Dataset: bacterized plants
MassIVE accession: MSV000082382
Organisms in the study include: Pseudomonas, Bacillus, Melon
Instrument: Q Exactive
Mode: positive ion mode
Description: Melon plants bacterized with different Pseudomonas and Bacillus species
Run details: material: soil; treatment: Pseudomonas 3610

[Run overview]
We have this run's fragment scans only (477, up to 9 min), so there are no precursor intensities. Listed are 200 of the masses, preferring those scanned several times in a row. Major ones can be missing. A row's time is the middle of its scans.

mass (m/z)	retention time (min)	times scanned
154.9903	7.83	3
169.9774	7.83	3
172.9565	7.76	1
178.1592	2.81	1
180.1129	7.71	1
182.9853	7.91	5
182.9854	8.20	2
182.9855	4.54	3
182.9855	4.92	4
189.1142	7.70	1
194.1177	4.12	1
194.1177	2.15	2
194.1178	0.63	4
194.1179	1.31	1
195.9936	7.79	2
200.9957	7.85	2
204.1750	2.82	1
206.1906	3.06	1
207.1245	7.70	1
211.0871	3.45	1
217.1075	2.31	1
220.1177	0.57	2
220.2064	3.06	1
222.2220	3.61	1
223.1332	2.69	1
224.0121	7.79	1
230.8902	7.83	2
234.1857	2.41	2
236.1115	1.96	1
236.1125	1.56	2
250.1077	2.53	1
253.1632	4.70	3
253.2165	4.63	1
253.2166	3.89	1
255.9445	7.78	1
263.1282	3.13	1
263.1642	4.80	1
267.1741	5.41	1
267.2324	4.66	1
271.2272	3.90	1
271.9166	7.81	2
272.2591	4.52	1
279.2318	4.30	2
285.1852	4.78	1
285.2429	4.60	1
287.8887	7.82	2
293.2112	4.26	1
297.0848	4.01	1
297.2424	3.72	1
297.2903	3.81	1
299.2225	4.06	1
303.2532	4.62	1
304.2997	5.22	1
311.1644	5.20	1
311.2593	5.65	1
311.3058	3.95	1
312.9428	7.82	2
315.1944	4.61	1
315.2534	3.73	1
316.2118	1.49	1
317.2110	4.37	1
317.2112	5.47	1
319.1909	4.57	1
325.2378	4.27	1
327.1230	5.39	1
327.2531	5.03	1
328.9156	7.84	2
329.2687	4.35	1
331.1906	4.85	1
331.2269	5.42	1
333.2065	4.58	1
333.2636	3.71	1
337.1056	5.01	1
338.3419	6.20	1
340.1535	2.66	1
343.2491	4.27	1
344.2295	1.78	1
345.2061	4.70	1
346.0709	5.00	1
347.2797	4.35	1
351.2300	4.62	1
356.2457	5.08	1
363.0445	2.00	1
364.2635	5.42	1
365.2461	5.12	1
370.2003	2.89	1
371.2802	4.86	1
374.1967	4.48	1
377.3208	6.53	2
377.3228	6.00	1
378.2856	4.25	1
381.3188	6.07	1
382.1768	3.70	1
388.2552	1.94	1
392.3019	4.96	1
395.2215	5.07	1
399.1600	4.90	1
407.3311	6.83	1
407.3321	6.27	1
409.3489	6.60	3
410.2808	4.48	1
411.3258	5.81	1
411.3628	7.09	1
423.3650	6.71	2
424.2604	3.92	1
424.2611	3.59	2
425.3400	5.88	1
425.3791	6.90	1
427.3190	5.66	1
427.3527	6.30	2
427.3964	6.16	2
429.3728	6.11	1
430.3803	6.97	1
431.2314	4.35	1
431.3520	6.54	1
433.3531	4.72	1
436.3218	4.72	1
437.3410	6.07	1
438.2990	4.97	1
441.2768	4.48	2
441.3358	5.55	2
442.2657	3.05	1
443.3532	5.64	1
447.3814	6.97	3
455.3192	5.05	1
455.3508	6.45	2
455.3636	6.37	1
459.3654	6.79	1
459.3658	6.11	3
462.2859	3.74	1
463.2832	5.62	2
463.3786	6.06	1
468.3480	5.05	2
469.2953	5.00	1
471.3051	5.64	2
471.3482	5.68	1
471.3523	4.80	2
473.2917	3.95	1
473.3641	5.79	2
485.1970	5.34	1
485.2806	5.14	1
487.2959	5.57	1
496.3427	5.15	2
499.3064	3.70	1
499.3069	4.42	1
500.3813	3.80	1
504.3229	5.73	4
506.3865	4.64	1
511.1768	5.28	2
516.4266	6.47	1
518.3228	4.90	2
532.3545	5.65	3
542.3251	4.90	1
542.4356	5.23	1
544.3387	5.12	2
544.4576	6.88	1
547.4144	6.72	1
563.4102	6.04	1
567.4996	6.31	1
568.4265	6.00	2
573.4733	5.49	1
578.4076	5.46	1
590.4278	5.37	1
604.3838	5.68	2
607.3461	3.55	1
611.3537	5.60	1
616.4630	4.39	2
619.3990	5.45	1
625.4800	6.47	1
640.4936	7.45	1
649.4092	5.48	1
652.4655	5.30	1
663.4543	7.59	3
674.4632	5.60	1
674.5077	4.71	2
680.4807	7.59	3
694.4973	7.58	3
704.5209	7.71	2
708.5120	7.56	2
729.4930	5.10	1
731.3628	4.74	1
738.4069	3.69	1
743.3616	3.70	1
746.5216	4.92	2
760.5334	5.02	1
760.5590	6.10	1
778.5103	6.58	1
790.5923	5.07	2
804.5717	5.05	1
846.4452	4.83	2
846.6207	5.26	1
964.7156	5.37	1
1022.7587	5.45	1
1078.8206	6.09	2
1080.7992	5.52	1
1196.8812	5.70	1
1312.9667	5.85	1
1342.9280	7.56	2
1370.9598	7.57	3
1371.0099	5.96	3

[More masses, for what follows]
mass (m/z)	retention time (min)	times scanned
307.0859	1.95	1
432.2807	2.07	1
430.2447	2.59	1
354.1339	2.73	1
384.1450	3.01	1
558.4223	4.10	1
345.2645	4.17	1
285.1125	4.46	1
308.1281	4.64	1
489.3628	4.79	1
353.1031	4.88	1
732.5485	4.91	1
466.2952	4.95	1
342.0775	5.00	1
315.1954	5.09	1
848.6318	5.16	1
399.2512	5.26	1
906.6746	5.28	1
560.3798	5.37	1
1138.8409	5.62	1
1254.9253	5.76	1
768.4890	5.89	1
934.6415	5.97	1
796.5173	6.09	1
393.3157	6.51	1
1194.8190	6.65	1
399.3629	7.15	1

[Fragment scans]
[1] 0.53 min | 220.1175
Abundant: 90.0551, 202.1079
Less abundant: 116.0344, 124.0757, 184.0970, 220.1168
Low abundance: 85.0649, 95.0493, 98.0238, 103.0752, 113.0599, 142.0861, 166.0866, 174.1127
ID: [M+H]+ of pantothenic acid (C9H17NO5); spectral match. CC(C)(CO)C(O)C(=O)NCCC(=O)O.
Assigned peaks: 85.0649 C5H9O+ | 90.0551 C3H8NO2+ | 95.0493 C6H7O+ | 98.0238 C4H4NO2+ | 103.0752 C5H11O2+ from *C(O)C(C)(C)CO | 113.0599 C6H9O2+ | 116.0344 C4H6NO3+ from *C(=O)NCCC(=O)O | 124.0757 C7H10NO+ | 142.0861 C7H12NO2+ (loss of C2H6O3) | 166.0866 C9H12NO2+ (loss of 3 H2O) | 174.1127 C8H16NO3+ (loss of CH2O2) | 184.0970 C9H14NO3+ (loss of 2 H2O) | 202.1079 C9H16NO4+ (loss of H2O) | 220.1168 C9H18NO5+ (precursor)

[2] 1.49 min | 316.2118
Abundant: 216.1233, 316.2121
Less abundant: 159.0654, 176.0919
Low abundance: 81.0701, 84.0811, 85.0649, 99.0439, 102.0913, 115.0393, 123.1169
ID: Tentatively COC(=O)CCC(=O)OCCN1C(C)(C)CC(O)CC1(C)C (C16H29NO5, [M+H]+). (p = 0.66).
Assigned peaks: 159.0654 C7H11O4+ | 176.0919 C7H14NO4+ | 216.1233 C10H18NO4+ | 316.2121 C16H30NO5+ (precursor)
Possible structures for C16H29NO5 [M+H]+ (probability): COC(=O)CCC(=O)OCCN1C(C)(C)CC(O)CC1(C)C (0.66) | C=C(CC(=O)OC)OOCCN1C(C)(C)CC(O)CC1(C)C (0.06) | COC(=O)CCC(=O)OCCN1C(C)(C)CCC(O)C1(C)C (0.03) | none of these (0.25)

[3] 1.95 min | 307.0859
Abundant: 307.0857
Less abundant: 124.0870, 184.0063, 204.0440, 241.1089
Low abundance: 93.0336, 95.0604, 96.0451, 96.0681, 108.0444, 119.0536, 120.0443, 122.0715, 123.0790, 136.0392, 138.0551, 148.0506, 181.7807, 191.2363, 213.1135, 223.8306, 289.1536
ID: [M+H]+ of C13H14N4O3S, probably Cc1cc(C)nc(NS(=O)(=O)c2ccc(NC=O)cc2)n1. (p = 0.73). Class: Benzene and substituted derivatives.
Assigned peaks: 93.0336 C6H5O+ | 108.0444 C6H6NO+ | 120.0443 C7H6NO+ from *c1ccc(NC=O)cc1 | 122.0715 C6H8N3+ from *Nc1nc(C)cc(C)n1 | 123.0790 C6H9N3+• | 124.0870 C6H10N3+ from *Nc1nc(C)cc(C)n1 | 136.0392 C7H6NO2+ | 138.0551 C7H8NO2+ | 148.0506 C7H6N3O+ | 184.0063 C7H6NO3S+ from *S(=O)(=O)c1ccc(NC=O)cc1 | 204.0440 C6H10N3O3S+ | 241.1089 C13H13N4O+ (loss of H2O2S) | 307.0857 C13H15N4O3S+ (precursor)
Possible structures for C13H14N4O3S [M+H]+ (probability): Cc1cc(C)nc(NS(=O)(=O)c2ccc(NC=O)cc2)n1 (0.73) | none of these (0.27)

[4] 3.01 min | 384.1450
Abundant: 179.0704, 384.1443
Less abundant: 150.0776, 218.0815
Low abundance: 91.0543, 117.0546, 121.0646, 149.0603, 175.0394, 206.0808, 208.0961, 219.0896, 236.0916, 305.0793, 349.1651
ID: Tentatively Coulteropine, COc1c2c(cc3c1C(=O)Cc1ccc4c(c1CN(C)CC3)OCO4)OCO2 (C21H21NO6, [M+H]+). (p = 0.64).
Assigned peaks: 121.0646 C8H9O+ | 149.0603 C9H9O2+ | 179.0704 C10H11O3+ | 206.0808 C11H12NO3+ | 218.0815 C12H12NO3+ | 236.0916 C12H14NO4+ | 384.1443 C21H22NO6+ (precursor)
Possible structures for C21H21NO6 [M+H]+ (probability): Coulteropine, COc1c2c(cc3c1C(=O)Cc1ccc4c(c1CN(C)CC3)OCO4)OCO2 (0.64) | none of these (0.36)

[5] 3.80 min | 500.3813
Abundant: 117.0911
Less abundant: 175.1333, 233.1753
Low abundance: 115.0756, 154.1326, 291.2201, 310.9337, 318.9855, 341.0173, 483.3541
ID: [M+NH4]+ of C24H50O9, probably PPG (8), CC(O)COC(C)COC(C)COC(C)COC(C)COC(C)COC(C)COC(C)CO. (p = 0.76). Class: Organooxygen compounds.
Assigned peaks: 115.0756 C6H11O2+ | 117.0911 C6H13O2+ | 175.1333 C9H19O3+ | 233.1753 C12H25O4+ | 483.3541 C24H51O9+ (loss of NH3)
Possible structures for C24H50O9 [M+NH4]+ (probability): PPG (8), CC(O)COC(C)COC(C)COC(C)COC(C)COC(C)COC(C)COC(C)CO (0.76) | OCCCOCCCOCCCOCCCOCCCOCCCOCCCOCCCO (0.05) | CC(O)COC(C)COC(C)COC(C)COCC(C)OCC(C)OCC(C)OCC(C)O (0.04) | none of these (0.15)

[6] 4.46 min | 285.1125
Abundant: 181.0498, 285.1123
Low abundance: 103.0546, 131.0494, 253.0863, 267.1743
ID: [M+H]+ of C17H16O4; a weak lead is Flavokawain b, COc1cc(O)c(C(=O)C=Cc2ccccc2)c(OC)c1 or something close to it. (p = 0.57).
Assigned peaks: 131.0494 C9H7O+ | 181.0498 C9H9O4+ | 285.1123 C17H17O4+ (precursor)
Possible structures for C17H16O4 [M+H]+ (probability): Flavokawain b, COc1cc(O)c(C(=O)C=Cc2ccccc2)c(OC)c1 (0.18) | Alpinetin Methyl Ether, COc1cc(OC)c2c(c1)OC(c1ccccc1)CC2=O (0.09) | 2',4'-dihydroxy-3'-methyl-6'-methoxychalcone, COc1cc(O)c(C)c(O)c1C(=O)C=Cc1ccccc1 (0.03) | none of these (0.70)

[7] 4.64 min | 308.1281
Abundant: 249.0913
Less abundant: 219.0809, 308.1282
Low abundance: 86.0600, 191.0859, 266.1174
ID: [M+H]+ of N-acetylanonaine (C19H17NO3); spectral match. c12ccccc1-c1c3c(cc4c1C(C2)N(C(C)=O)CC4)OCO3 No standard was run, so an isomer is possible.
Assigned peaks: 191.0859 C15H11+ | 219.0809 C16H11O+ (loss of C3H7NO2) | 249.0913 C17H13O2+ (loss of C2H5NO) | 266.1174 C17H16NO2+ (loss of C2H2O) | 308.1282 C19H18NO3+ (precursor)

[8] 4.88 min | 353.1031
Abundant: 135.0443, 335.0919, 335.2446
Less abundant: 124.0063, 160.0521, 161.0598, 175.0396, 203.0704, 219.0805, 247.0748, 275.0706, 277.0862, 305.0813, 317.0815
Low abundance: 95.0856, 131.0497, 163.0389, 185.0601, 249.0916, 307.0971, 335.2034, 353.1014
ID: [M+H]+ of C20H16O6; a weak lead is Savinin, O=C1OCC(Cc2ccc3c(c2)OCO3)C1=Cc1ccc2c(c1)OCO2 or something close to it. (p = 0.61).
Assigned peaks: 131.0497 C9H7O+ | 135.0443 C8H7O2+ | 160.0521 C10H8O2+• | 161.0598 C10H9O2+ | 163.0389 C9H7O3+ | 175.0396 C10H7O3+ | 185.0601 C12H9O2+ | 203.0704 C12H11O3+ | 219.0805 C16H11O+ | 247.0748 C17H11O2+ | 249.0916 C17H13O2+ | 275.0706 C18H11O3+ (loss of C2H6O3) | 277.0862 C18H13O3+ (loss of C2H4O3) | 305.0813 C19H13O4+ (loss of CH4O2) | 307.0971 C19H15O4+ (loss of CH2O2) | 317.0815 C20H13O4+ (loss of 2 H2O) | 335.0919 C20H15O5+ (loss of H2O) | 353.1014 C20H17O6+ (precursor)
Possible structures (probability): Savinin, O=C1OCC(Cc2ccc3c(c2)OCO3)C1=Cc1ccc2c(c1)OCO2 as [M+H]+ (0.45) | O=C1OCC(Cc2ccc3c(c2)OCO3)C1=Cc1cccc2c1OCO2 as [M+H]+ (0.10) | Parabenzlactone, O=C1OCC(C(O)c2ccc3c(c2)OCO3)C1Cc1ccc2c(c1)OCO2 as [M+H-H2O]+ (0.04) | Meridinol, O=C1OCC(Cc2ccc3c(c2)OCO3)C1(O)Cc1ccc2c(c1)OCO2 as [M+H-H2O]+ (0.03) | none of these (0.38)

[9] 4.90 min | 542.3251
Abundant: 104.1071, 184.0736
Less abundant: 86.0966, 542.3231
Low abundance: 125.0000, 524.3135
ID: LPC 20:5, C28H48NO7P, [M+H]+; lysophosphatidylcholine by its class-specific fragments. Double-bond position and branching are not determined.
Assigned peaks: 86.0966 C5H12N+ | 104.1071 C5H14NO+ | 125.0000 C2H6O4P+ | 184.0736 C5H15NO4P+ | 524.3135 C28H47NO6P+ (loss of H2O) | 542.3231 C28H49NO7P+ (precursor)

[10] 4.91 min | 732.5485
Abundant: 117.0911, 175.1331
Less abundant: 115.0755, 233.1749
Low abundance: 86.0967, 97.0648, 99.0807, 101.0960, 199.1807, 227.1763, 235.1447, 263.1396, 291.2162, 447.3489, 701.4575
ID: [M+NH4]+ of C36H74O13, probably PPG (12), CC(O)COC(C)COC(C)COC(C)COC(C)COC(C)COC(C)COC(C)COC(C)COC(C)COC(C)COC(C)CO. (p = 0.89). Class: Organooxygen compounds.
Assigned peaks: 99.0807 C6H11O+ | 101.0960 C6H13O+ | 115.0755 C6H11O2+ | 117.0911 C6H13O2+ | 175.1331 C9H19O3+ | 233.1749 C12H25O4+
Possible structures for C36H74O13 [M+NH4]+ (probability): PPG (12), CC(O)COC(C)COC(C)COC(C)COC(C)COC(C)COC(C)COC(C)COC(C)COC(C)COC(C)COC(C)CO (0.89) | none of these (0.11)

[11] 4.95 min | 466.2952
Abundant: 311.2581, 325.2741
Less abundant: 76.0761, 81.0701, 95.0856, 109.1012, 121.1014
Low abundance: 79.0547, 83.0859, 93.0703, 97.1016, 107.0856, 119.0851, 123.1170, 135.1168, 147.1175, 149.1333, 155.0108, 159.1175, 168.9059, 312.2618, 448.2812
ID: Lipid: LPE 17:1 (C22H44NO7P, [M+H]+). Double-bond position and branching are not determined.
Assigned peaks: 76.0761 C3H10NO+ | 81.0701 C6H9+ | 83.0859 C6H11+ | 93.0703 C7H9+ | 95.0856 C7H11+ | 97.1016 C7H13+ | 109.1012 C8H13+ | 135.1168 C10H15+ | 311.2581 C19H35O3+ | 325.2741 C20H37O3+

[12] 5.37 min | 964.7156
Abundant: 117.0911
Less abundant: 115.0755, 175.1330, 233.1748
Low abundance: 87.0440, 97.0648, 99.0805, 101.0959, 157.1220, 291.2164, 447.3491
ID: [M+NH4]+ of C48H98O17, probably CC(O)COC(C)COC(C)COC(C)COC(C)COC(C)COC(C)COC(C)COC(C)COC(C)COC(C)COC(C)COC(C)COC(C)COC(C)COC(C)CO. (p = 0.75). Class: Organooxygen compounds.
Assigned peaks: 99.0805 C6H11O+ | 101.0959 C6H13O+ | 115.0755 C6H11O2+ | 117.0911 C6H13O2+ | 175.1330 C9H19O3+ | 233.1748 C12H25O4+ | 447.3491 C28H47O4+
Possible structures for C48H98O17 [M+NH4]+ (probability): CC(O)COC(C)COC(C)COC(C)COC(C)COC(C)COC(C)COC(C)COC(C)COC(C)COC(C)COC(C)COC(C)COC(C)COC(C)COC(C)CO (0.75) | none of these (0.25)

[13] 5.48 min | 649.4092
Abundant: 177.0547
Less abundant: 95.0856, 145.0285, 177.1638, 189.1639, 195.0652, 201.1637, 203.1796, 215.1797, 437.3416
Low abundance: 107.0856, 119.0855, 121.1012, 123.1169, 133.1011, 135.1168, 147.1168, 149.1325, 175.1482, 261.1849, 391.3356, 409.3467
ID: [M+H]+ of C40H56O7; a weak lead is Eucalyptolic acid, COc1cc(C=CC(=O)OC2C(O)CC3(C)C(CCC4(C)C3CC=C3C5CC(C)(C)CCC5(C(=O)O)CCC34C)C2(C)C)ccc1O or something close to it. (p = 0.52). Class: Prenol lipids.
Assigned peaks: 95.0856 C7H11+ | 107.0856 C8H11+ | 119.0855 C9H11+ | 123.1169 C9H15+ | 133.1011 C10H13+ | 135.1168 C10H15+ | 145.0285 C9H5O2+ | 147.1168 C11H15+ | 149.1325 C11H17+ | 175.1482 C13H19+ | 177.0547 C10H9O3+ | 177.1638 C13H21+ | 189.1639 C14H21+ | 195.0652 C10H11O4+ | 201.1637 C15H21+ | 203.1796 C15H23+ | 215.1797 C16H23+ | 261.1849 C17H25O2+ | 391.3356 C29H43+ | 409.3467 C29H45O+ | 437.3416 C30H45O2+

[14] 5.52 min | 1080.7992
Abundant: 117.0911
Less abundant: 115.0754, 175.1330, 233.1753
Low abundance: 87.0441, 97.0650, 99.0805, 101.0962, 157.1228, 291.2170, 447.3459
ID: Tentatively CC(O)COC(C)COC(C)COC(C)COC(C)COC(C)COC(C)COC(C)COC(C)COC(C)COC(C)COC(C)COC(C)COC(C)COC(C)COC(C)COC(C)COC(C)CO (C54H110O19, [M+NH4]+). (p = 0.64). Class: Organooxygen compounds.
Assigned peaks: 87.0441 C4H7O2+ | 99.0805 C6H11O+ | 115.0754 C6H11O2+ | 117.0911 C6H13O2+ | 175.1330 C9H19O3+ | 233.1753 C12H25O4+ | 447.3459 C28H47O4+
Possible structures for C54H110O19 [M+NH4]+ (probability): CC(O)COC(C)COC(C)COC(C)COC(C)COC(C)COC(C)COC(C)COC(C)COC(C)COC(C)COC(C)COC(C)COC(C)COC(C)COC(C)COC(C)COC(C)CO (0.64) | none of these (0.36)

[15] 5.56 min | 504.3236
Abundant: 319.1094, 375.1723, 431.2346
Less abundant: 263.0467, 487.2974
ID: Tentatively CC(C)(C)c1cc2c(c(C(C)(C)C)c1)OP(=O)(O)Oc1c(cc(C(C)(C)C)cc1C(C)(C)C)C2 (C29H43O4P, [M+NH4]+). (p = 0.63).
Assigned peaks: 263.0467 C13H12O4P+ | 319.1094 C17H20O4P+ | 375.1723 C21H28O4P+ | 431.2346 C25H36O4P+ (loss of C4H11N) | 487.2974 C29H44O4P+ (loss of NH3)
Possible structures for C29H43O4P [M+NH4]+ (probability): CC(C)(C)c1cc2c(c(C(C)(C)C)c1)OP(=O)(O)Oc1c(cc(C(C)(C)C)cc1C(C)(C)C)C2 (0.63) | none of these (0.37)

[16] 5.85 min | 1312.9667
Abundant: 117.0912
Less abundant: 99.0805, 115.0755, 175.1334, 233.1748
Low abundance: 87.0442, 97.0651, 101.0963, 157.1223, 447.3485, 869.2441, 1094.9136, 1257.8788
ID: Tentatively CC(O)COC(C)COC(C)COC(C)COC(C)COC(C)COC(C)COC(C)COC(C)COC(C)COC(C)COC(C)COC(C)COC(C)COC(C)COC(C)COC(C)COC(C)COC(C)COC(C)COC(C)COC(C)CO (C66H134O23, [M+NH4]+). (p = 0.63).
Assigned peaks: 99.0805 C6H11O+ | 115.0755 C6H11O2+ | 117.0912 C6H13O2+ | 175.1334 C9H19O3+ | 233.1748 C12H25O4+
Possible structures for C66H134O23 [M+NH4]+ (probability): CC(O)COC(C)COC(C)COC(C)COC(C)COC(C)COC(C)COC(C)COC(C)COC(C)COC(C)COC(C)COC(C)COC(C)COC(C)COC(C)COC(C)COC(C)COC(C)COC(C)COC(C)COC(C)CO (0.63) | none of these (0.37)

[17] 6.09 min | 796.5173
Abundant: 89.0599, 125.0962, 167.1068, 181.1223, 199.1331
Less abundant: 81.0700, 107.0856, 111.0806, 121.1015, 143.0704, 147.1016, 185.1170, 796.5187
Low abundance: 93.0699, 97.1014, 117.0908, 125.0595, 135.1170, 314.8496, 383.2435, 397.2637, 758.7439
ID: Level 3: C43H70O12 | [M+NH4]+ | Trinactin or isomer | C1CC2CC(CC)OC(=O)C(C)C3CCC(CC(C)OC(=O)C(C)C4CCC(CC(CC)OC(=O)C(C)C5CCC(CC(CC)OC(=O)C(C)C1O2)O5)O4)O3.
Assigned peaks: 81.0700 C6H9+ | 93.0699 C7H9+ | 107.0856 C8H11+ | 111.0806 C7H11O+ | 125.0962 C8H13O+ | 135.1170 C10H15+ | 143.0704 C7H11O3+ | 167.1068 C10H15O2+ | 181.1223 C11H17O2+ | 185.1170 C10H17O3+ | 199.1331 C11H19O3+ | 383.2435 C21H35O6+ | 796.5187 C43H74NO12+ (precursor)

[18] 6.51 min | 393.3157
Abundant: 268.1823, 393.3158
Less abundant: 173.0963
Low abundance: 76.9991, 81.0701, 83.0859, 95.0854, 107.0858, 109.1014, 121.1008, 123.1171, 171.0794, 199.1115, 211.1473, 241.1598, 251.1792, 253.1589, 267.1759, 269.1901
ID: Tentatively Ergosta-4,6,8(14),22-tetraen-3-one, CC(C)C(C)C=CC(C)C1CCC2=C3C=CC4=CC(=O)CCC4(C)C3CCC21C (C28H40O, [M+H]+). (p = 0.52).
Assigned peaks: 81.0701 C6H9+ | 83.0859 C6H11+ | 95.0854 C7H11+ | 109.1014 C8H13+ | 123.1171 C9H15+ | 173.0963 C12H13O+ | 199.1115 C14H15O+ | 253.1589 C18H21O+ | 267.1759 C19H23O+ | 268.1823 C19H24O+• | 393.3158 C28H41O+ (precursor)
Possible structures for C28H40O [M+H]+ (probability): Ergosta-4,6,8(14),22-tetraen-3-one, CC(C)C(C)C=CC(C)C1CCC2=C3C=CC4=CC(=O)CCC4(C)C3CCC21C (0.52) | none of these (0.48)

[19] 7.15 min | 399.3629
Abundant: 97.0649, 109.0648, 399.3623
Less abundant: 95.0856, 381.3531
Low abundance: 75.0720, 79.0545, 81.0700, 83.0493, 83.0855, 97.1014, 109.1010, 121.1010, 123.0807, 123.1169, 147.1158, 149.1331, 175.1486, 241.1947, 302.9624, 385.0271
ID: Tentatively campest-4-en-3-one, CC(C)C(C)CCC(C)C1CCC2C3CCC4=CC(=O)CCC4(C)C3CCC12C (C28H46O, [M+H]+). (p = 0.69). Class: Steroids and steroid derivatives.
Assigned peaks: 81.0700 C6H9+ | 83.0493 C5H7O+ | 95.0856 C7H11+ | 97.0649 C6H9O+ | 97.1014 C7H13+ | 109.0648 C7H9O+ | 109.1010 C8H13+ | 123.0807 C8H11O+ | 123.1169 C9H15+ | 241.1947 C18H25+ | 381.3531 C28H45+ (loss of H2O) | 399.3623 C28H47O+ (precursor)
Possible structures for C28H46O [M+H]+ (probability): campest-4-en-3-one, CC(C)C(C)CCC(C)C1CCC2C3CCC4=CC(=O)CCC4(C)C3CCC12C (0.69) | CCC(C)CCCC(C)C1CCC2C3CCC4=CC(=O)CCC4(C)C3CCC12C (0.03) | none of these (0.28)

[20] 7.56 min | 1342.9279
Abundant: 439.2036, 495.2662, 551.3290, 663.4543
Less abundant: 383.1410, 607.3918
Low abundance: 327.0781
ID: Tentatively Tris(2,4-di-tert-butylphenyl)phosphate, CC(C)(C)c1ccc(OP(=O)(Oc2ccc(C(C)(C)C)cc2C(C)(C)C)Oc2ccc(C(C)(C)C)cc2C(C)(C)C)c(C(C)(C)C)c1 (C42H63O4P, [2M+NH4]+). This ion alone may not settle the call. (p = 0.63)

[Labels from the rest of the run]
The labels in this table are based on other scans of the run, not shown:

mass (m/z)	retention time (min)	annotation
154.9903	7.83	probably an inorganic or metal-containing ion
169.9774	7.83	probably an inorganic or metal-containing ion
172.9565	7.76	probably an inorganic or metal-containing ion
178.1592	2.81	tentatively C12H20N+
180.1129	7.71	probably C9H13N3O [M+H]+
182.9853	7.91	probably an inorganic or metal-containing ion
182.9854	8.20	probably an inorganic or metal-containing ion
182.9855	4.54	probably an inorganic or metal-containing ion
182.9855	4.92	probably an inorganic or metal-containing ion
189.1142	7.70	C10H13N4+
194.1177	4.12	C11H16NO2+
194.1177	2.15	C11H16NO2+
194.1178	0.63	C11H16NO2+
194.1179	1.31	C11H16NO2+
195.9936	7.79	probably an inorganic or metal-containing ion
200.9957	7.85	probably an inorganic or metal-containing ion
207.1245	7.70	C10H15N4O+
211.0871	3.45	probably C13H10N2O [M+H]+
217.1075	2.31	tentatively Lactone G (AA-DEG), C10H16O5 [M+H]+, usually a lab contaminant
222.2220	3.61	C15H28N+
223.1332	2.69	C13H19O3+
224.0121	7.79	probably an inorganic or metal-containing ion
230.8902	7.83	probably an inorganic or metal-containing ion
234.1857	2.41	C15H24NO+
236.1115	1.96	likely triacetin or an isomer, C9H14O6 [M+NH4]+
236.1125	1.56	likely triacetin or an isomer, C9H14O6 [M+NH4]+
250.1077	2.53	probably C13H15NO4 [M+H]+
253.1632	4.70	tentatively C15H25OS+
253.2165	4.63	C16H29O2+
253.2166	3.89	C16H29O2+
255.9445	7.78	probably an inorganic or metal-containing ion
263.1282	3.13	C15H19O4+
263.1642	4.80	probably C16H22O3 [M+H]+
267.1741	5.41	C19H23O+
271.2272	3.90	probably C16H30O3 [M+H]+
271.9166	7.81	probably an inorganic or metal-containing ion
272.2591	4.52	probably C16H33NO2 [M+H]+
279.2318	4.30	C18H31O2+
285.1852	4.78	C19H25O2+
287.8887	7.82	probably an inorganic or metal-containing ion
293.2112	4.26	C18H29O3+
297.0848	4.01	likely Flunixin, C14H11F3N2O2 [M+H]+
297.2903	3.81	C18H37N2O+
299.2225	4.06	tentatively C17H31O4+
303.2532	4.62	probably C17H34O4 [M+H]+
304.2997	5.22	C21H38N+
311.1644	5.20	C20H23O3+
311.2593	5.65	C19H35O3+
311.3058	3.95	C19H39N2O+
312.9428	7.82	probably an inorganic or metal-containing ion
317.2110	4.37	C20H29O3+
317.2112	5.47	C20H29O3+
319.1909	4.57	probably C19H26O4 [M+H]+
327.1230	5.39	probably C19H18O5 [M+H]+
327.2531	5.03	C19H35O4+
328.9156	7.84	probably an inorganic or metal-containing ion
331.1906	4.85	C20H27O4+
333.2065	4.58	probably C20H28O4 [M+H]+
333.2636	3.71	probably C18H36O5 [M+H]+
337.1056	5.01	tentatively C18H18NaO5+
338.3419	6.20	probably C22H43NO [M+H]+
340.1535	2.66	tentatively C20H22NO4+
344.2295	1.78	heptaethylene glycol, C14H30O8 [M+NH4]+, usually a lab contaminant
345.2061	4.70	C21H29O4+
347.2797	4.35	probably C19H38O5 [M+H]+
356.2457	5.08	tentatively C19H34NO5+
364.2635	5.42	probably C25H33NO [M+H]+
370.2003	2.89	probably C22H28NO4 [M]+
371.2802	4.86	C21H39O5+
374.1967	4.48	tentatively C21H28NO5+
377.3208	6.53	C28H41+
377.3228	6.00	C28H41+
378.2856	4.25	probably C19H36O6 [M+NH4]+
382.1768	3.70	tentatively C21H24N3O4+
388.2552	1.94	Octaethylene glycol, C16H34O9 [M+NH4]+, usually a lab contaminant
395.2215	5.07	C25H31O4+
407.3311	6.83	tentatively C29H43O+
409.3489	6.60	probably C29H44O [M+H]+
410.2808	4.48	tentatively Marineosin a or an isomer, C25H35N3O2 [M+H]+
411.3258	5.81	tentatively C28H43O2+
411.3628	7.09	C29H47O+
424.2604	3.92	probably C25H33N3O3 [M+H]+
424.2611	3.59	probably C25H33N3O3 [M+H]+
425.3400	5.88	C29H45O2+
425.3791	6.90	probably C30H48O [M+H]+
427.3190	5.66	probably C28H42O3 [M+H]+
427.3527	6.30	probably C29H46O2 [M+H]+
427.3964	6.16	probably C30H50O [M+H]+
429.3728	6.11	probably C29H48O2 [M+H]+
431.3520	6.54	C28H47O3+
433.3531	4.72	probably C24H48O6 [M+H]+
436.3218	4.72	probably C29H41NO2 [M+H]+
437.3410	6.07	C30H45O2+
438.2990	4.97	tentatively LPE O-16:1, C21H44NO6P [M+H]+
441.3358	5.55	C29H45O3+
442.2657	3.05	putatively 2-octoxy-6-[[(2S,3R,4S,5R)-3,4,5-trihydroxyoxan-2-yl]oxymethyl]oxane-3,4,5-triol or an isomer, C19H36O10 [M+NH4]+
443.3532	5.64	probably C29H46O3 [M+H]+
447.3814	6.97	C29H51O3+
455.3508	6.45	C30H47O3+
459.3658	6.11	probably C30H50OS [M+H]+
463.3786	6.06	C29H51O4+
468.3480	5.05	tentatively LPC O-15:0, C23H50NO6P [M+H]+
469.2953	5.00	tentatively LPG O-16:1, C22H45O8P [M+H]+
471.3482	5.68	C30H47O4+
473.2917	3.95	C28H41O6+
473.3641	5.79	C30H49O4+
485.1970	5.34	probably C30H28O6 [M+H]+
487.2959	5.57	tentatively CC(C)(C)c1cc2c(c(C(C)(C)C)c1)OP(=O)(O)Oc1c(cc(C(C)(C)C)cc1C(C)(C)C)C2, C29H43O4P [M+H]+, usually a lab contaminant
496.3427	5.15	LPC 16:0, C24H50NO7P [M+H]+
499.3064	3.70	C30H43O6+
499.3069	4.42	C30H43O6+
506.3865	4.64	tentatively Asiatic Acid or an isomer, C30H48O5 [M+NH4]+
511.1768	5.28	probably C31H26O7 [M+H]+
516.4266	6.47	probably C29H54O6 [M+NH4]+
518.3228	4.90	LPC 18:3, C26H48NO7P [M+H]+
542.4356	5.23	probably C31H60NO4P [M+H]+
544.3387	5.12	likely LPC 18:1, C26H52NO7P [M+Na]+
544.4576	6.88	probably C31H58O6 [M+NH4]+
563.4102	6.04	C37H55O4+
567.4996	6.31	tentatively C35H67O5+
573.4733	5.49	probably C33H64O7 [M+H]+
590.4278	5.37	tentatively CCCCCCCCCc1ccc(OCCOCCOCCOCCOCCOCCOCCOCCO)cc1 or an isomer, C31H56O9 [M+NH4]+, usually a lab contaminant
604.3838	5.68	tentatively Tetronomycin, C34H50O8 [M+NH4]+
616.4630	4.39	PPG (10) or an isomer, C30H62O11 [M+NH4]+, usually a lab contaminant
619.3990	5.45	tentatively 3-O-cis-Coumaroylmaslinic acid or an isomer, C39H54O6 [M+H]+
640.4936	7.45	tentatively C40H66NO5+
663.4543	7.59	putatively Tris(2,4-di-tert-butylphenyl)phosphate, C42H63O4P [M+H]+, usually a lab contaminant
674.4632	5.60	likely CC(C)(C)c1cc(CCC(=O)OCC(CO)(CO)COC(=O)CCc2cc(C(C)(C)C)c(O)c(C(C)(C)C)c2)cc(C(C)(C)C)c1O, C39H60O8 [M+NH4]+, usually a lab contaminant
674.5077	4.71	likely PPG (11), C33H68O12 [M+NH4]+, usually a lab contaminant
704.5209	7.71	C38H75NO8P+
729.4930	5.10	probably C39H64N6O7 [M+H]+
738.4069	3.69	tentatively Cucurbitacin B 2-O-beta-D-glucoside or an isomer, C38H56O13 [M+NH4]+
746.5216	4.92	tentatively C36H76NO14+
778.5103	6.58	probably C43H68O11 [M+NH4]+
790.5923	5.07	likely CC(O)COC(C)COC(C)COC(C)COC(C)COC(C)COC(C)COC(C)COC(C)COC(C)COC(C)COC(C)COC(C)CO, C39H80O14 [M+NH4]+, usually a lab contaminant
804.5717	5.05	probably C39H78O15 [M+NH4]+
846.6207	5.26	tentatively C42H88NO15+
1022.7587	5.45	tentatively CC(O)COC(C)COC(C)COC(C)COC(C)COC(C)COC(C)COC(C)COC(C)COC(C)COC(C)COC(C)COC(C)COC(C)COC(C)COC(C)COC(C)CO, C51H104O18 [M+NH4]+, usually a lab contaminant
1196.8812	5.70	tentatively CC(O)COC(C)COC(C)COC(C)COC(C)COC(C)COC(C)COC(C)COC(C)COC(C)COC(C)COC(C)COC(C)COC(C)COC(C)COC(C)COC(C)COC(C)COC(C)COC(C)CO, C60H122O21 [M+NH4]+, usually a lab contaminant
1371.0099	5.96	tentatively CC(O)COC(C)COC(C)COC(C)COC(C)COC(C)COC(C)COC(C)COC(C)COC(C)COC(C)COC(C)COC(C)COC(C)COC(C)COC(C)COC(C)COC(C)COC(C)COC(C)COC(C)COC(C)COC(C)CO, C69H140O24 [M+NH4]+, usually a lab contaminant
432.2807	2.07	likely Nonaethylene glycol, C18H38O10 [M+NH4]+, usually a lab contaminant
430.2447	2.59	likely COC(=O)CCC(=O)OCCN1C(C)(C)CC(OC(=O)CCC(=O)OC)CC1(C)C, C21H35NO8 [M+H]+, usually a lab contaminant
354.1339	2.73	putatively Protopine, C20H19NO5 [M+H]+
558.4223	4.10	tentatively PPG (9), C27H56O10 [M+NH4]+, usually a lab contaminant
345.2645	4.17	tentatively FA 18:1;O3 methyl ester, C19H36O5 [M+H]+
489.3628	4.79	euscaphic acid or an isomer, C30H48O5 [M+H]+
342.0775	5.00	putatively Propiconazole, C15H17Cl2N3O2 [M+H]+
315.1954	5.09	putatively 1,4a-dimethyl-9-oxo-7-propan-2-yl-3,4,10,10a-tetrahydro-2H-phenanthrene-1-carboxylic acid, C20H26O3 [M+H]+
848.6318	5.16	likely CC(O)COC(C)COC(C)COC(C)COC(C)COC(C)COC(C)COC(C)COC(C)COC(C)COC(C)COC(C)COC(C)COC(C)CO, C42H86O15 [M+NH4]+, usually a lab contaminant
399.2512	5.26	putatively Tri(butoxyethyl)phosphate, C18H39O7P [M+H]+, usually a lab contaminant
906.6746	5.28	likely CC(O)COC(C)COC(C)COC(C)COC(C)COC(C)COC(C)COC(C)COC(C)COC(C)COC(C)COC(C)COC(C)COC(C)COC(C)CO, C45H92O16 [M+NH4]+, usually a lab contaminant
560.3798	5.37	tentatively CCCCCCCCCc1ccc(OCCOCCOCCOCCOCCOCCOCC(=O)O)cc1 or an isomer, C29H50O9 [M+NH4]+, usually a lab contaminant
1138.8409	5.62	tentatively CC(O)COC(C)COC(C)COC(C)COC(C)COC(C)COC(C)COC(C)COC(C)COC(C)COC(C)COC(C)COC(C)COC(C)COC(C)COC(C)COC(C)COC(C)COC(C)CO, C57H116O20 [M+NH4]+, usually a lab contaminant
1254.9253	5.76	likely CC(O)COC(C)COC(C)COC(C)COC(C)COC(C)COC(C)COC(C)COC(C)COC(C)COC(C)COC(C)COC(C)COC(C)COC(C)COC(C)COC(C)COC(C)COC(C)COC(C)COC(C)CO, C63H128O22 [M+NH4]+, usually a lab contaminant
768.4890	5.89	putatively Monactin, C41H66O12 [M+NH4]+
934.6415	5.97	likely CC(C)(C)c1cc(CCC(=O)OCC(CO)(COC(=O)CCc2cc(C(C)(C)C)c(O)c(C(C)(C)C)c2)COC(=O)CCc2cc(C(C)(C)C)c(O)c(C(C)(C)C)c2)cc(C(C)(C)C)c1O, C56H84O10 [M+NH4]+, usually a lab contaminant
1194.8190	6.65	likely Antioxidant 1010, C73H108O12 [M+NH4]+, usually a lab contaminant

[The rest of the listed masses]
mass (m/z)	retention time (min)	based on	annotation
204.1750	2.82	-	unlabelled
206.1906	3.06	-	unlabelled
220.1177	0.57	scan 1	putatively pantothenic acid, C9H17NO5 [M+H]+
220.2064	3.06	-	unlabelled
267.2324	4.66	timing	probably [M+H-2H2O]+ of the molecule that gives 303.2532 (C17H34O4)
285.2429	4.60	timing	probably [M+H-H2O]+ of the molecule that gives 303.2532 (C17H34O4)
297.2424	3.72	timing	probably [M+H-2H2O]+ of the molecule that gives 333.2636 (C18H36O5)
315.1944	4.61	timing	probably [M+H-H2O]+ of the molecule that gives 333.2065 (C20H28O4)
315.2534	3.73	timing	probably [M+H-H2O]+ of the molecule that gives 333.2636 (C18H36O5)
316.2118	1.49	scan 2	tentatively COC(=O)CCC(=O)OCCN1C(C)(C)CC(O)CC1(C)C, C16H29NO5 [M+H]+, usually a lab contaminant
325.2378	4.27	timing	probably [M+H-2H2O]+ of the molecule that gives 378.2856 (C19H36O6)
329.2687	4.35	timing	probably [M+H-H2O]+ of the molecule that gives 347.2797 (C19H38O5)
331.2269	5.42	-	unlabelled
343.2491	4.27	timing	probably [M+H-H2O]+ of the molecule that gives 378.2856 (C19H36O6)
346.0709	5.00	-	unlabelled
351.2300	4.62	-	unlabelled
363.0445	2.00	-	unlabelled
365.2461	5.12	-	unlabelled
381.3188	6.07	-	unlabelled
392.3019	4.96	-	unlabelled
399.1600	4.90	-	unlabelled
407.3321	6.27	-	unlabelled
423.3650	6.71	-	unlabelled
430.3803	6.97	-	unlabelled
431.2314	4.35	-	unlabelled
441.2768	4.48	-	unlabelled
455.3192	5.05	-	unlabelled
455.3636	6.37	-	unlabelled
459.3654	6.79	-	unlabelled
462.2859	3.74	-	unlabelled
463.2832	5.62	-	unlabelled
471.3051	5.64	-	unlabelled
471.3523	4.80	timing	probably [M+H-H2O]+ of the molecule that gives 489.3628 (euscaphic acid or an isomer)
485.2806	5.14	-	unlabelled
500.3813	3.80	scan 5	likely PPG (8), C24H50O9 [M+NH4]+, usually a lab contaminant
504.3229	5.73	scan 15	tentatively CC(C)(C)c1cc2c(c(C(C)(C)C)c1)OP(=O)(O)Oc1c(cc(C(C)(C)C)cc1C(C)(C)C)C2, C29H43O4P [M+NH4]+, usually a lab contaminant
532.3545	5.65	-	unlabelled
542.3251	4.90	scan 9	LPC 20:5, C28H48NO7P [M+H]+
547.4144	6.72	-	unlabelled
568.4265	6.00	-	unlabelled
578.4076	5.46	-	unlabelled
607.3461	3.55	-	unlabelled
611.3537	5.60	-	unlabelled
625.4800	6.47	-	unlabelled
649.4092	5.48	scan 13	tentatively Eucalyptolic acid or an isomer, C40H56O7 [M+H]+
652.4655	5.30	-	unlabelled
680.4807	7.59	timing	probably [M+NH4]+ of the molecule that gives 663.4543 (putatively Tris(2,4-di-tert-butylphenyl)phosphate), usually a lab contaminant
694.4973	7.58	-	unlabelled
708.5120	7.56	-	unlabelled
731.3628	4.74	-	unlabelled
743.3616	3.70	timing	probably [M+Na]+ of the molecule that gives 738.4069 (tentatively Cucurbitacin B 2-O-beta-D-glucoside or an isomer)
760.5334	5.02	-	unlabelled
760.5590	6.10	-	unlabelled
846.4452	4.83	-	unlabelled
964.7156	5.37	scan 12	likely CC(O)COC(C)COC(C)COC(C)COC(C)COC(C)COC(C)COC(C)COC(C)COC(C)COC(C)COC(C)COC(C)COC(C)COC(C)COC(C)CO, C48H98O17 [M+NH4]+, usually a lab contaminant
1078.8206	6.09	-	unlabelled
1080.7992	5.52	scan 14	tentatively CC(O)COC(C)COC(C)COC(C)COC(C)COC(C)COC(C)COC(C)COC(C)COC(C)COC(C)COC(C)COC(C)COC(C)COC(C)COC(C)COC(C)COC(C)CO, C54H110O19 [M+NH4]+, usually a lab contaminant
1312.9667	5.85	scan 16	tentatively CC(O)COC(C)COC(C)COC(C)COC(C)COC(C)COC(C)COC(C)COC(C)COC(C)COC(C)COC(C)COC(C)COC(C)COC(C)COC(C)COC(C)COC(C)COC(C)COC(C)COC(C)COC(C)CO, C66H134O23 [M+NH4]+, usually a lab contaminant
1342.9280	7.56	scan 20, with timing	probably [2M+NH4]+ of the molecule that gives 663.4543 (putatively Tris(2,4-di-tert-butylphenyl)phosphate), usually a lab contaminant
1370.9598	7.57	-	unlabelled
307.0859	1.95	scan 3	likely Cc1cc(C)nc(NS(=O)(=O)c2ccc(NC=O)cc2)n1, C13H14N4O3S [M+H]+
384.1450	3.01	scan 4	tentatively Coulteropine, C21H21NO6 [M+H]+
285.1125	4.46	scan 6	tentatively Flavokawain b or an isomer, C17H16O4 [M+H]+
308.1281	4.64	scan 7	putatively N-acetylanonaine, C19H17NO3 [M+H]+
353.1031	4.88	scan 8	tentatively Savinin or an isomer, C20H16O6 [M+H]+
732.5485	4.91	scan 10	likely PPG (12), C36H74O13 [M+NH4]+, usually a lab contaminant
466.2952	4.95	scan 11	LPE 17:1, C22H44NO7P [M+H]+
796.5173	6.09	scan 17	tentatively Trinactin or an isomer, C43H70O12 [M+NH4]+
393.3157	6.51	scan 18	tentatively Ergosta-4,6,8(14),22-tetraen-3-one, C28H40O [M+H]+
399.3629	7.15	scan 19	tentatively campest-4-en-3-one, C28H46O [M+H]+

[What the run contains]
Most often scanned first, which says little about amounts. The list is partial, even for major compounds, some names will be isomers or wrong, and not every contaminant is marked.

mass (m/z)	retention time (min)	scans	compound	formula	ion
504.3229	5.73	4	tentatively CC(C)(C)c1cc2c(c(C(C)(C)C)c1)OP(=O)(O)Oc1c(cc(C(C)(C)C)cc1C(C)(C)C)C2, usually a lab contaminant	C29H43O4P	[M+NH4]+
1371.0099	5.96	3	tentatively CC(O)COC(C)COC(C)COC(C)COC(C)COC(C)COC(C)COC(C)COC(C)COC(C)COC(C)COC(C)COC(C)COC(C)COC(C)COC(C)COC(C)COC(C)COC(C)COC(C)COC(C)COC(C)COC(C)CO, usually a lab contaminant	C69H140O24	[M+NH4]+
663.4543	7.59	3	putatively Tris(2,4-di-tert-butylphenyl)phosphate, usually a lab contaminant	C42H63O4P	[M+H]+
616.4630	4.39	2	PPG (10) or an isomer, usually a lab contaminant	C30H62O11	[M+NH4]+
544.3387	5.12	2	likely LPC 18:1	C26H52NO7P	[M+Na]+
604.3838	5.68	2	tentatively Tetronomycin	C34H50O8	[M+NH4]+
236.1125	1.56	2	likely triacetin or an isomer	C9H14O6	[M+NH4]+
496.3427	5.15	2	LPC 16:0	C24H50NO7P	[M+H]+
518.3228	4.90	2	LPC 18:3	C26H48NO7P	[M+H]+
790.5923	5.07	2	likely CC(O)COC(C)COC(C)COC(C)COC(C)COC(C)COC(C)COC(C)COC(C)COC(C)COC(C)COC(C)COC(C)CO, usually a lab contaminant	C39H80O14	[M+NH4]+
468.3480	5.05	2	tentatively LPC O-15:0	C23H50NO6P	[M+H]+
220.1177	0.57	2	putatively pantothenic acid	C9H17NO5	[M+H]+
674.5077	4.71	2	likely PPG (11), usually a lab contaminant	C33H68O12	[M+NH4]+
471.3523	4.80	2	euscaphic acid or an isomer	C30H48O5	probably [M+H-H2O]+
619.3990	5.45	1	tentatively 3-O-cis-Coumaroylmaslinic acid or an isomer	C39H54O6	[M+H]+
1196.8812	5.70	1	tentatively CC(O)COC(C)COC(C)COC(C)COC(C)COC(C)COC(C)COC(C)COC(C)COC(C)COC(C)COC(C)COC(C)COC(C)COC(C)COC(C)COC(C)COC(C)COC(C)COC(C)CO, usually a lab contaminant	C60H122O21	[M+NH4]+
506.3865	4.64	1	tentatively Asiatic Acid or an isomer	C30H48O5	[M+NH4]+
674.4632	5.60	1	likely CC(C)(C)c1cc(CCC(=O)OCC(CO)(CO)COC(=O)CCc2cc(C(C)(C)C)c(O)c(C(C)(C)C)c2)cc(C(C)(C)C)c1O, usually a lab contaminant	C39H60O8	[M+NH4]+
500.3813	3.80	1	likely PPG (8), usually a lab contaminant	C24H50O9	[M+NH4]+
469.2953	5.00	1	tentatively LPG O-16:1	C22H45O8P	[M+H]+
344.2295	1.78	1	heptaethylene glycol, usually a lab contaminant	C14H30O8	[M+NH4]+
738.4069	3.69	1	tentatively Cucurbitacin B 2-O-beta-D-glucoside or an isomer	C38H56O13	[M+NH4]+
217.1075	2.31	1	tentatively Lactone G (AA-DEG), usually a lab contaminant	C10H16O5	[M+H]+
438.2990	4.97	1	tentatively LPE O-16:1	C21H44NO6P	[M+H]+
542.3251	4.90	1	LPC 20:5	C28H48NO7P	[M+H]+
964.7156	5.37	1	likely CC(O)COC(C)COC(C)COC(C)COC(C)COC(C)COC(C)COC(C)COC(C)COC(C)COC(C)COC(C)COC(C)COC(C)COC(C)COC(C)CO, usually a lab contaminant	C48H98O17	[M+NH4]+
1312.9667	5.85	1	tentatively CC(O)COC(C)COC(C)COC(C)COC(C)COC(C)COC(C)COC(C)COC(C)COC(C)COC(C)COC(C)COC(C)COC(C)COC(C)COC(C)COC(C)COC(C)COC(C)COC(C)COC(C)COC(C)CO, usually a lab contaminant	C66H134O23	[M+NH4]+
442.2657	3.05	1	putatively 2-octoxy-6-[[(2S,3R,4S,5R)-3,4,5-trihydroxyoxan-2-yl]oxymethyl]oxane-3,4,5-triol or an isomer	C19H36O10	[M+NH4]+
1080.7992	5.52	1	tentatively CC(O)COC(C)COC(C)COC(C)COC(C)COC(C)COC(C)COC(C)COC(C)COC(C)COC(C)COC(C)COC(C)COC(C)COC(C)COC(C)COC(C)COC(C)CO, usually a lab contaminant	C54H110O19	[M+NH4]+
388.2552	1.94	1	Octaethylene glycol, usually a lab contaminant	C16H34O9	[M+NH4]+
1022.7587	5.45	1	tentatively CC(O)COC(C)COC(C)COC(C)COC(C)COC(C)COC(C)COC(C)COC(C)COC(C)COC(C)COC(C)COC(C)COC(C)COC(C)COC(C)COC(C)CO, usually a lab contaminant	C51H104O18	[M+NH4]+
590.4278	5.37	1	tentatively CCCCCCCCCc1ccc(OCCOCCOCCOCCOCCOCCOCCOCCO)cc1 or an isomer, usually a lab contaminant	C31H56O9	[M+NH4]+
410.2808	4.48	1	tentatively Marineosin a or an isomer	C25H35N3O2	[M+H]+
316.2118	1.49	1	tentatively COC(=O)CCC(=O)OCCN1C(C)(C)CC(O)CC1(C)C, usually a lab contaminant	C16H29NO5	[M+H]+
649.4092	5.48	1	tentatively Eucalyptolic acid or an isomer	C40H56O7	[M+H]+
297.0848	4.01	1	likely Flunixin	C14H11F3N2O2	[M+H]+
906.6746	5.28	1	likely CC(O)COC(C)COC(C)COC(C)COC(C)COC(C)COC(C)COC(C)COC(C)COC(C)COC(C)COC(C)COC(C)COC(C)COC(C)CO, usually a lab contaminant	C45H92O16	[M+NH4]+
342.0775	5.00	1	putatively Propiconazole	C15H17Cl2N3O2	[M+H]+
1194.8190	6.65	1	likely Antioxidant 1010, usually a lab contaminant	C73H108O12	[M+NH4]+
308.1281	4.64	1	putatively N-acetylanonaine	C19H17NO3	[M+H]+
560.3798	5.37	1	tentatively CCCCCCCCCc1ccc(OCCOCCOCCOCCOCCOCCOCC(=O)O)cc1 or an isomer, usually a lab contaminant	C29H50O9	[M+NH4]+
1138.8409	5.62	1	tentatively CC(O)COC(C)COC(C)COC(C)COC(C)COC(C)COC(C)COC(C)COC(C)COC(C)COC(C)COC(C)COC(C)COC(C)COC(C)COC(C)COC(C)COC(C)COC(C)CO, usually a lab contaminant	C57H116O20	[M+NH4]+
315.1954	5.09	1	putatively 1,4a-dimethyl-9-oxo-7-propan-2-yl-3,4,10,10a-tetrahydro-2H-phenanthrene-1-carboxylic acid	C20H26O3	[M+H]+
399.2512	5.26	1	putatively Tri(butoxyethyl)phosphate, usually a lab contaminant	C18H39O7P	[M+H]+
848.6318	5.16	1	likely CC(O)COC(C)COC(C)COC(C)COC(C)COC(C)COC(C)COC(C)COC(C)COC(C)COC(C)COC(C)COC(C)COC(C)CO, usually a lab contaminant	C42H86O15	[M+NH4]+
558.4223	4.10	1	tentatively PPG (9), usually a lab contaminant	C27H56O10	[M+NH4]+
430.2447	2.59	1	likely COC(=O)CCC(=O)OCCN1C(C)(C)CC(OC(=O)CCC(=O)OC)CC1(C)C, usually a lab contaminant	C21H35NO8	[M+H]+
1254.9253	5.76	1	likely CC(O)COC(C)COC(C)COC(C)COC(C)COC(C)COC(C)COC(C)COC(C)COC(C)COC(C)COC(C)COC(C)COC(C)COC(C)COC(C)COC(C)COC(C)COC(C)COC(C)COC(C)CO, usually a lab contaminant	C63H128O22	[M+NH4]+
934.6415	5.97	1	likely CC(C)(C)c1cc(CCC(=O)OCC(CO)(COC(=O)CCc2cc(C(C)(C)C)c(O)c(C(C)(C)C)c2)COC(=O)CCc2cc(C(C)(C)C)c(O)c(C(C)(C)C)c2)cc(C(C)(C)C)c1O, usually a lab contaminant	C56H84O10	[M+NH4]+
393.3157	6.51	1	tentatively Ergosta-4,6,8(14),22-tetraen-3-one	C28H40O	[M+H]+
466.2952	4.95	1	LPE 17:1	C22H44NO7P	[M+H]+
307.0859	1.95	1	likely Cc1cc(C)nc(NS(=O)(=O)c2ccc(NC=O)cc2)n1	C13H14N4O3S	[M+H]+
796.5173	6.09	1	tentatively Trinactin or an isomer	C43H70O12	[M+NH4]+
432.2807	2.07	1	likely Nonaethylene glycol, usually a lab contaminant	C18H38O10	[M+NH4]+
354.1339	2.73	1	putatively Protopine	C20H19NO5	[M+H]+
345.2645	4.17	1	tentatively FA 18:1;O3 methyl ester	C19H36O5	[M+H]+
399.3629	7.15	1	tentatively campest-4-en-3-one	C28H46O	[M+H]+
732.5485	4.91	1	likely PPG (12), usually a lab contaminant	C36H74O13	[M+NH4]+
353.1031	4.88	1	tentatively Savinin or an isomer	C20H16O6	[M+H]+
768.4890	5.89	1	putatively Monactin	C41H66O12	[M+NH4]+
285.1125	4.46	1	tentatively Flavokawain b or an isomer	C17H16O4	[M+H]+
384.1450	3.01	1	tentatively Coulteropine	C21H21NO6	[M+H]+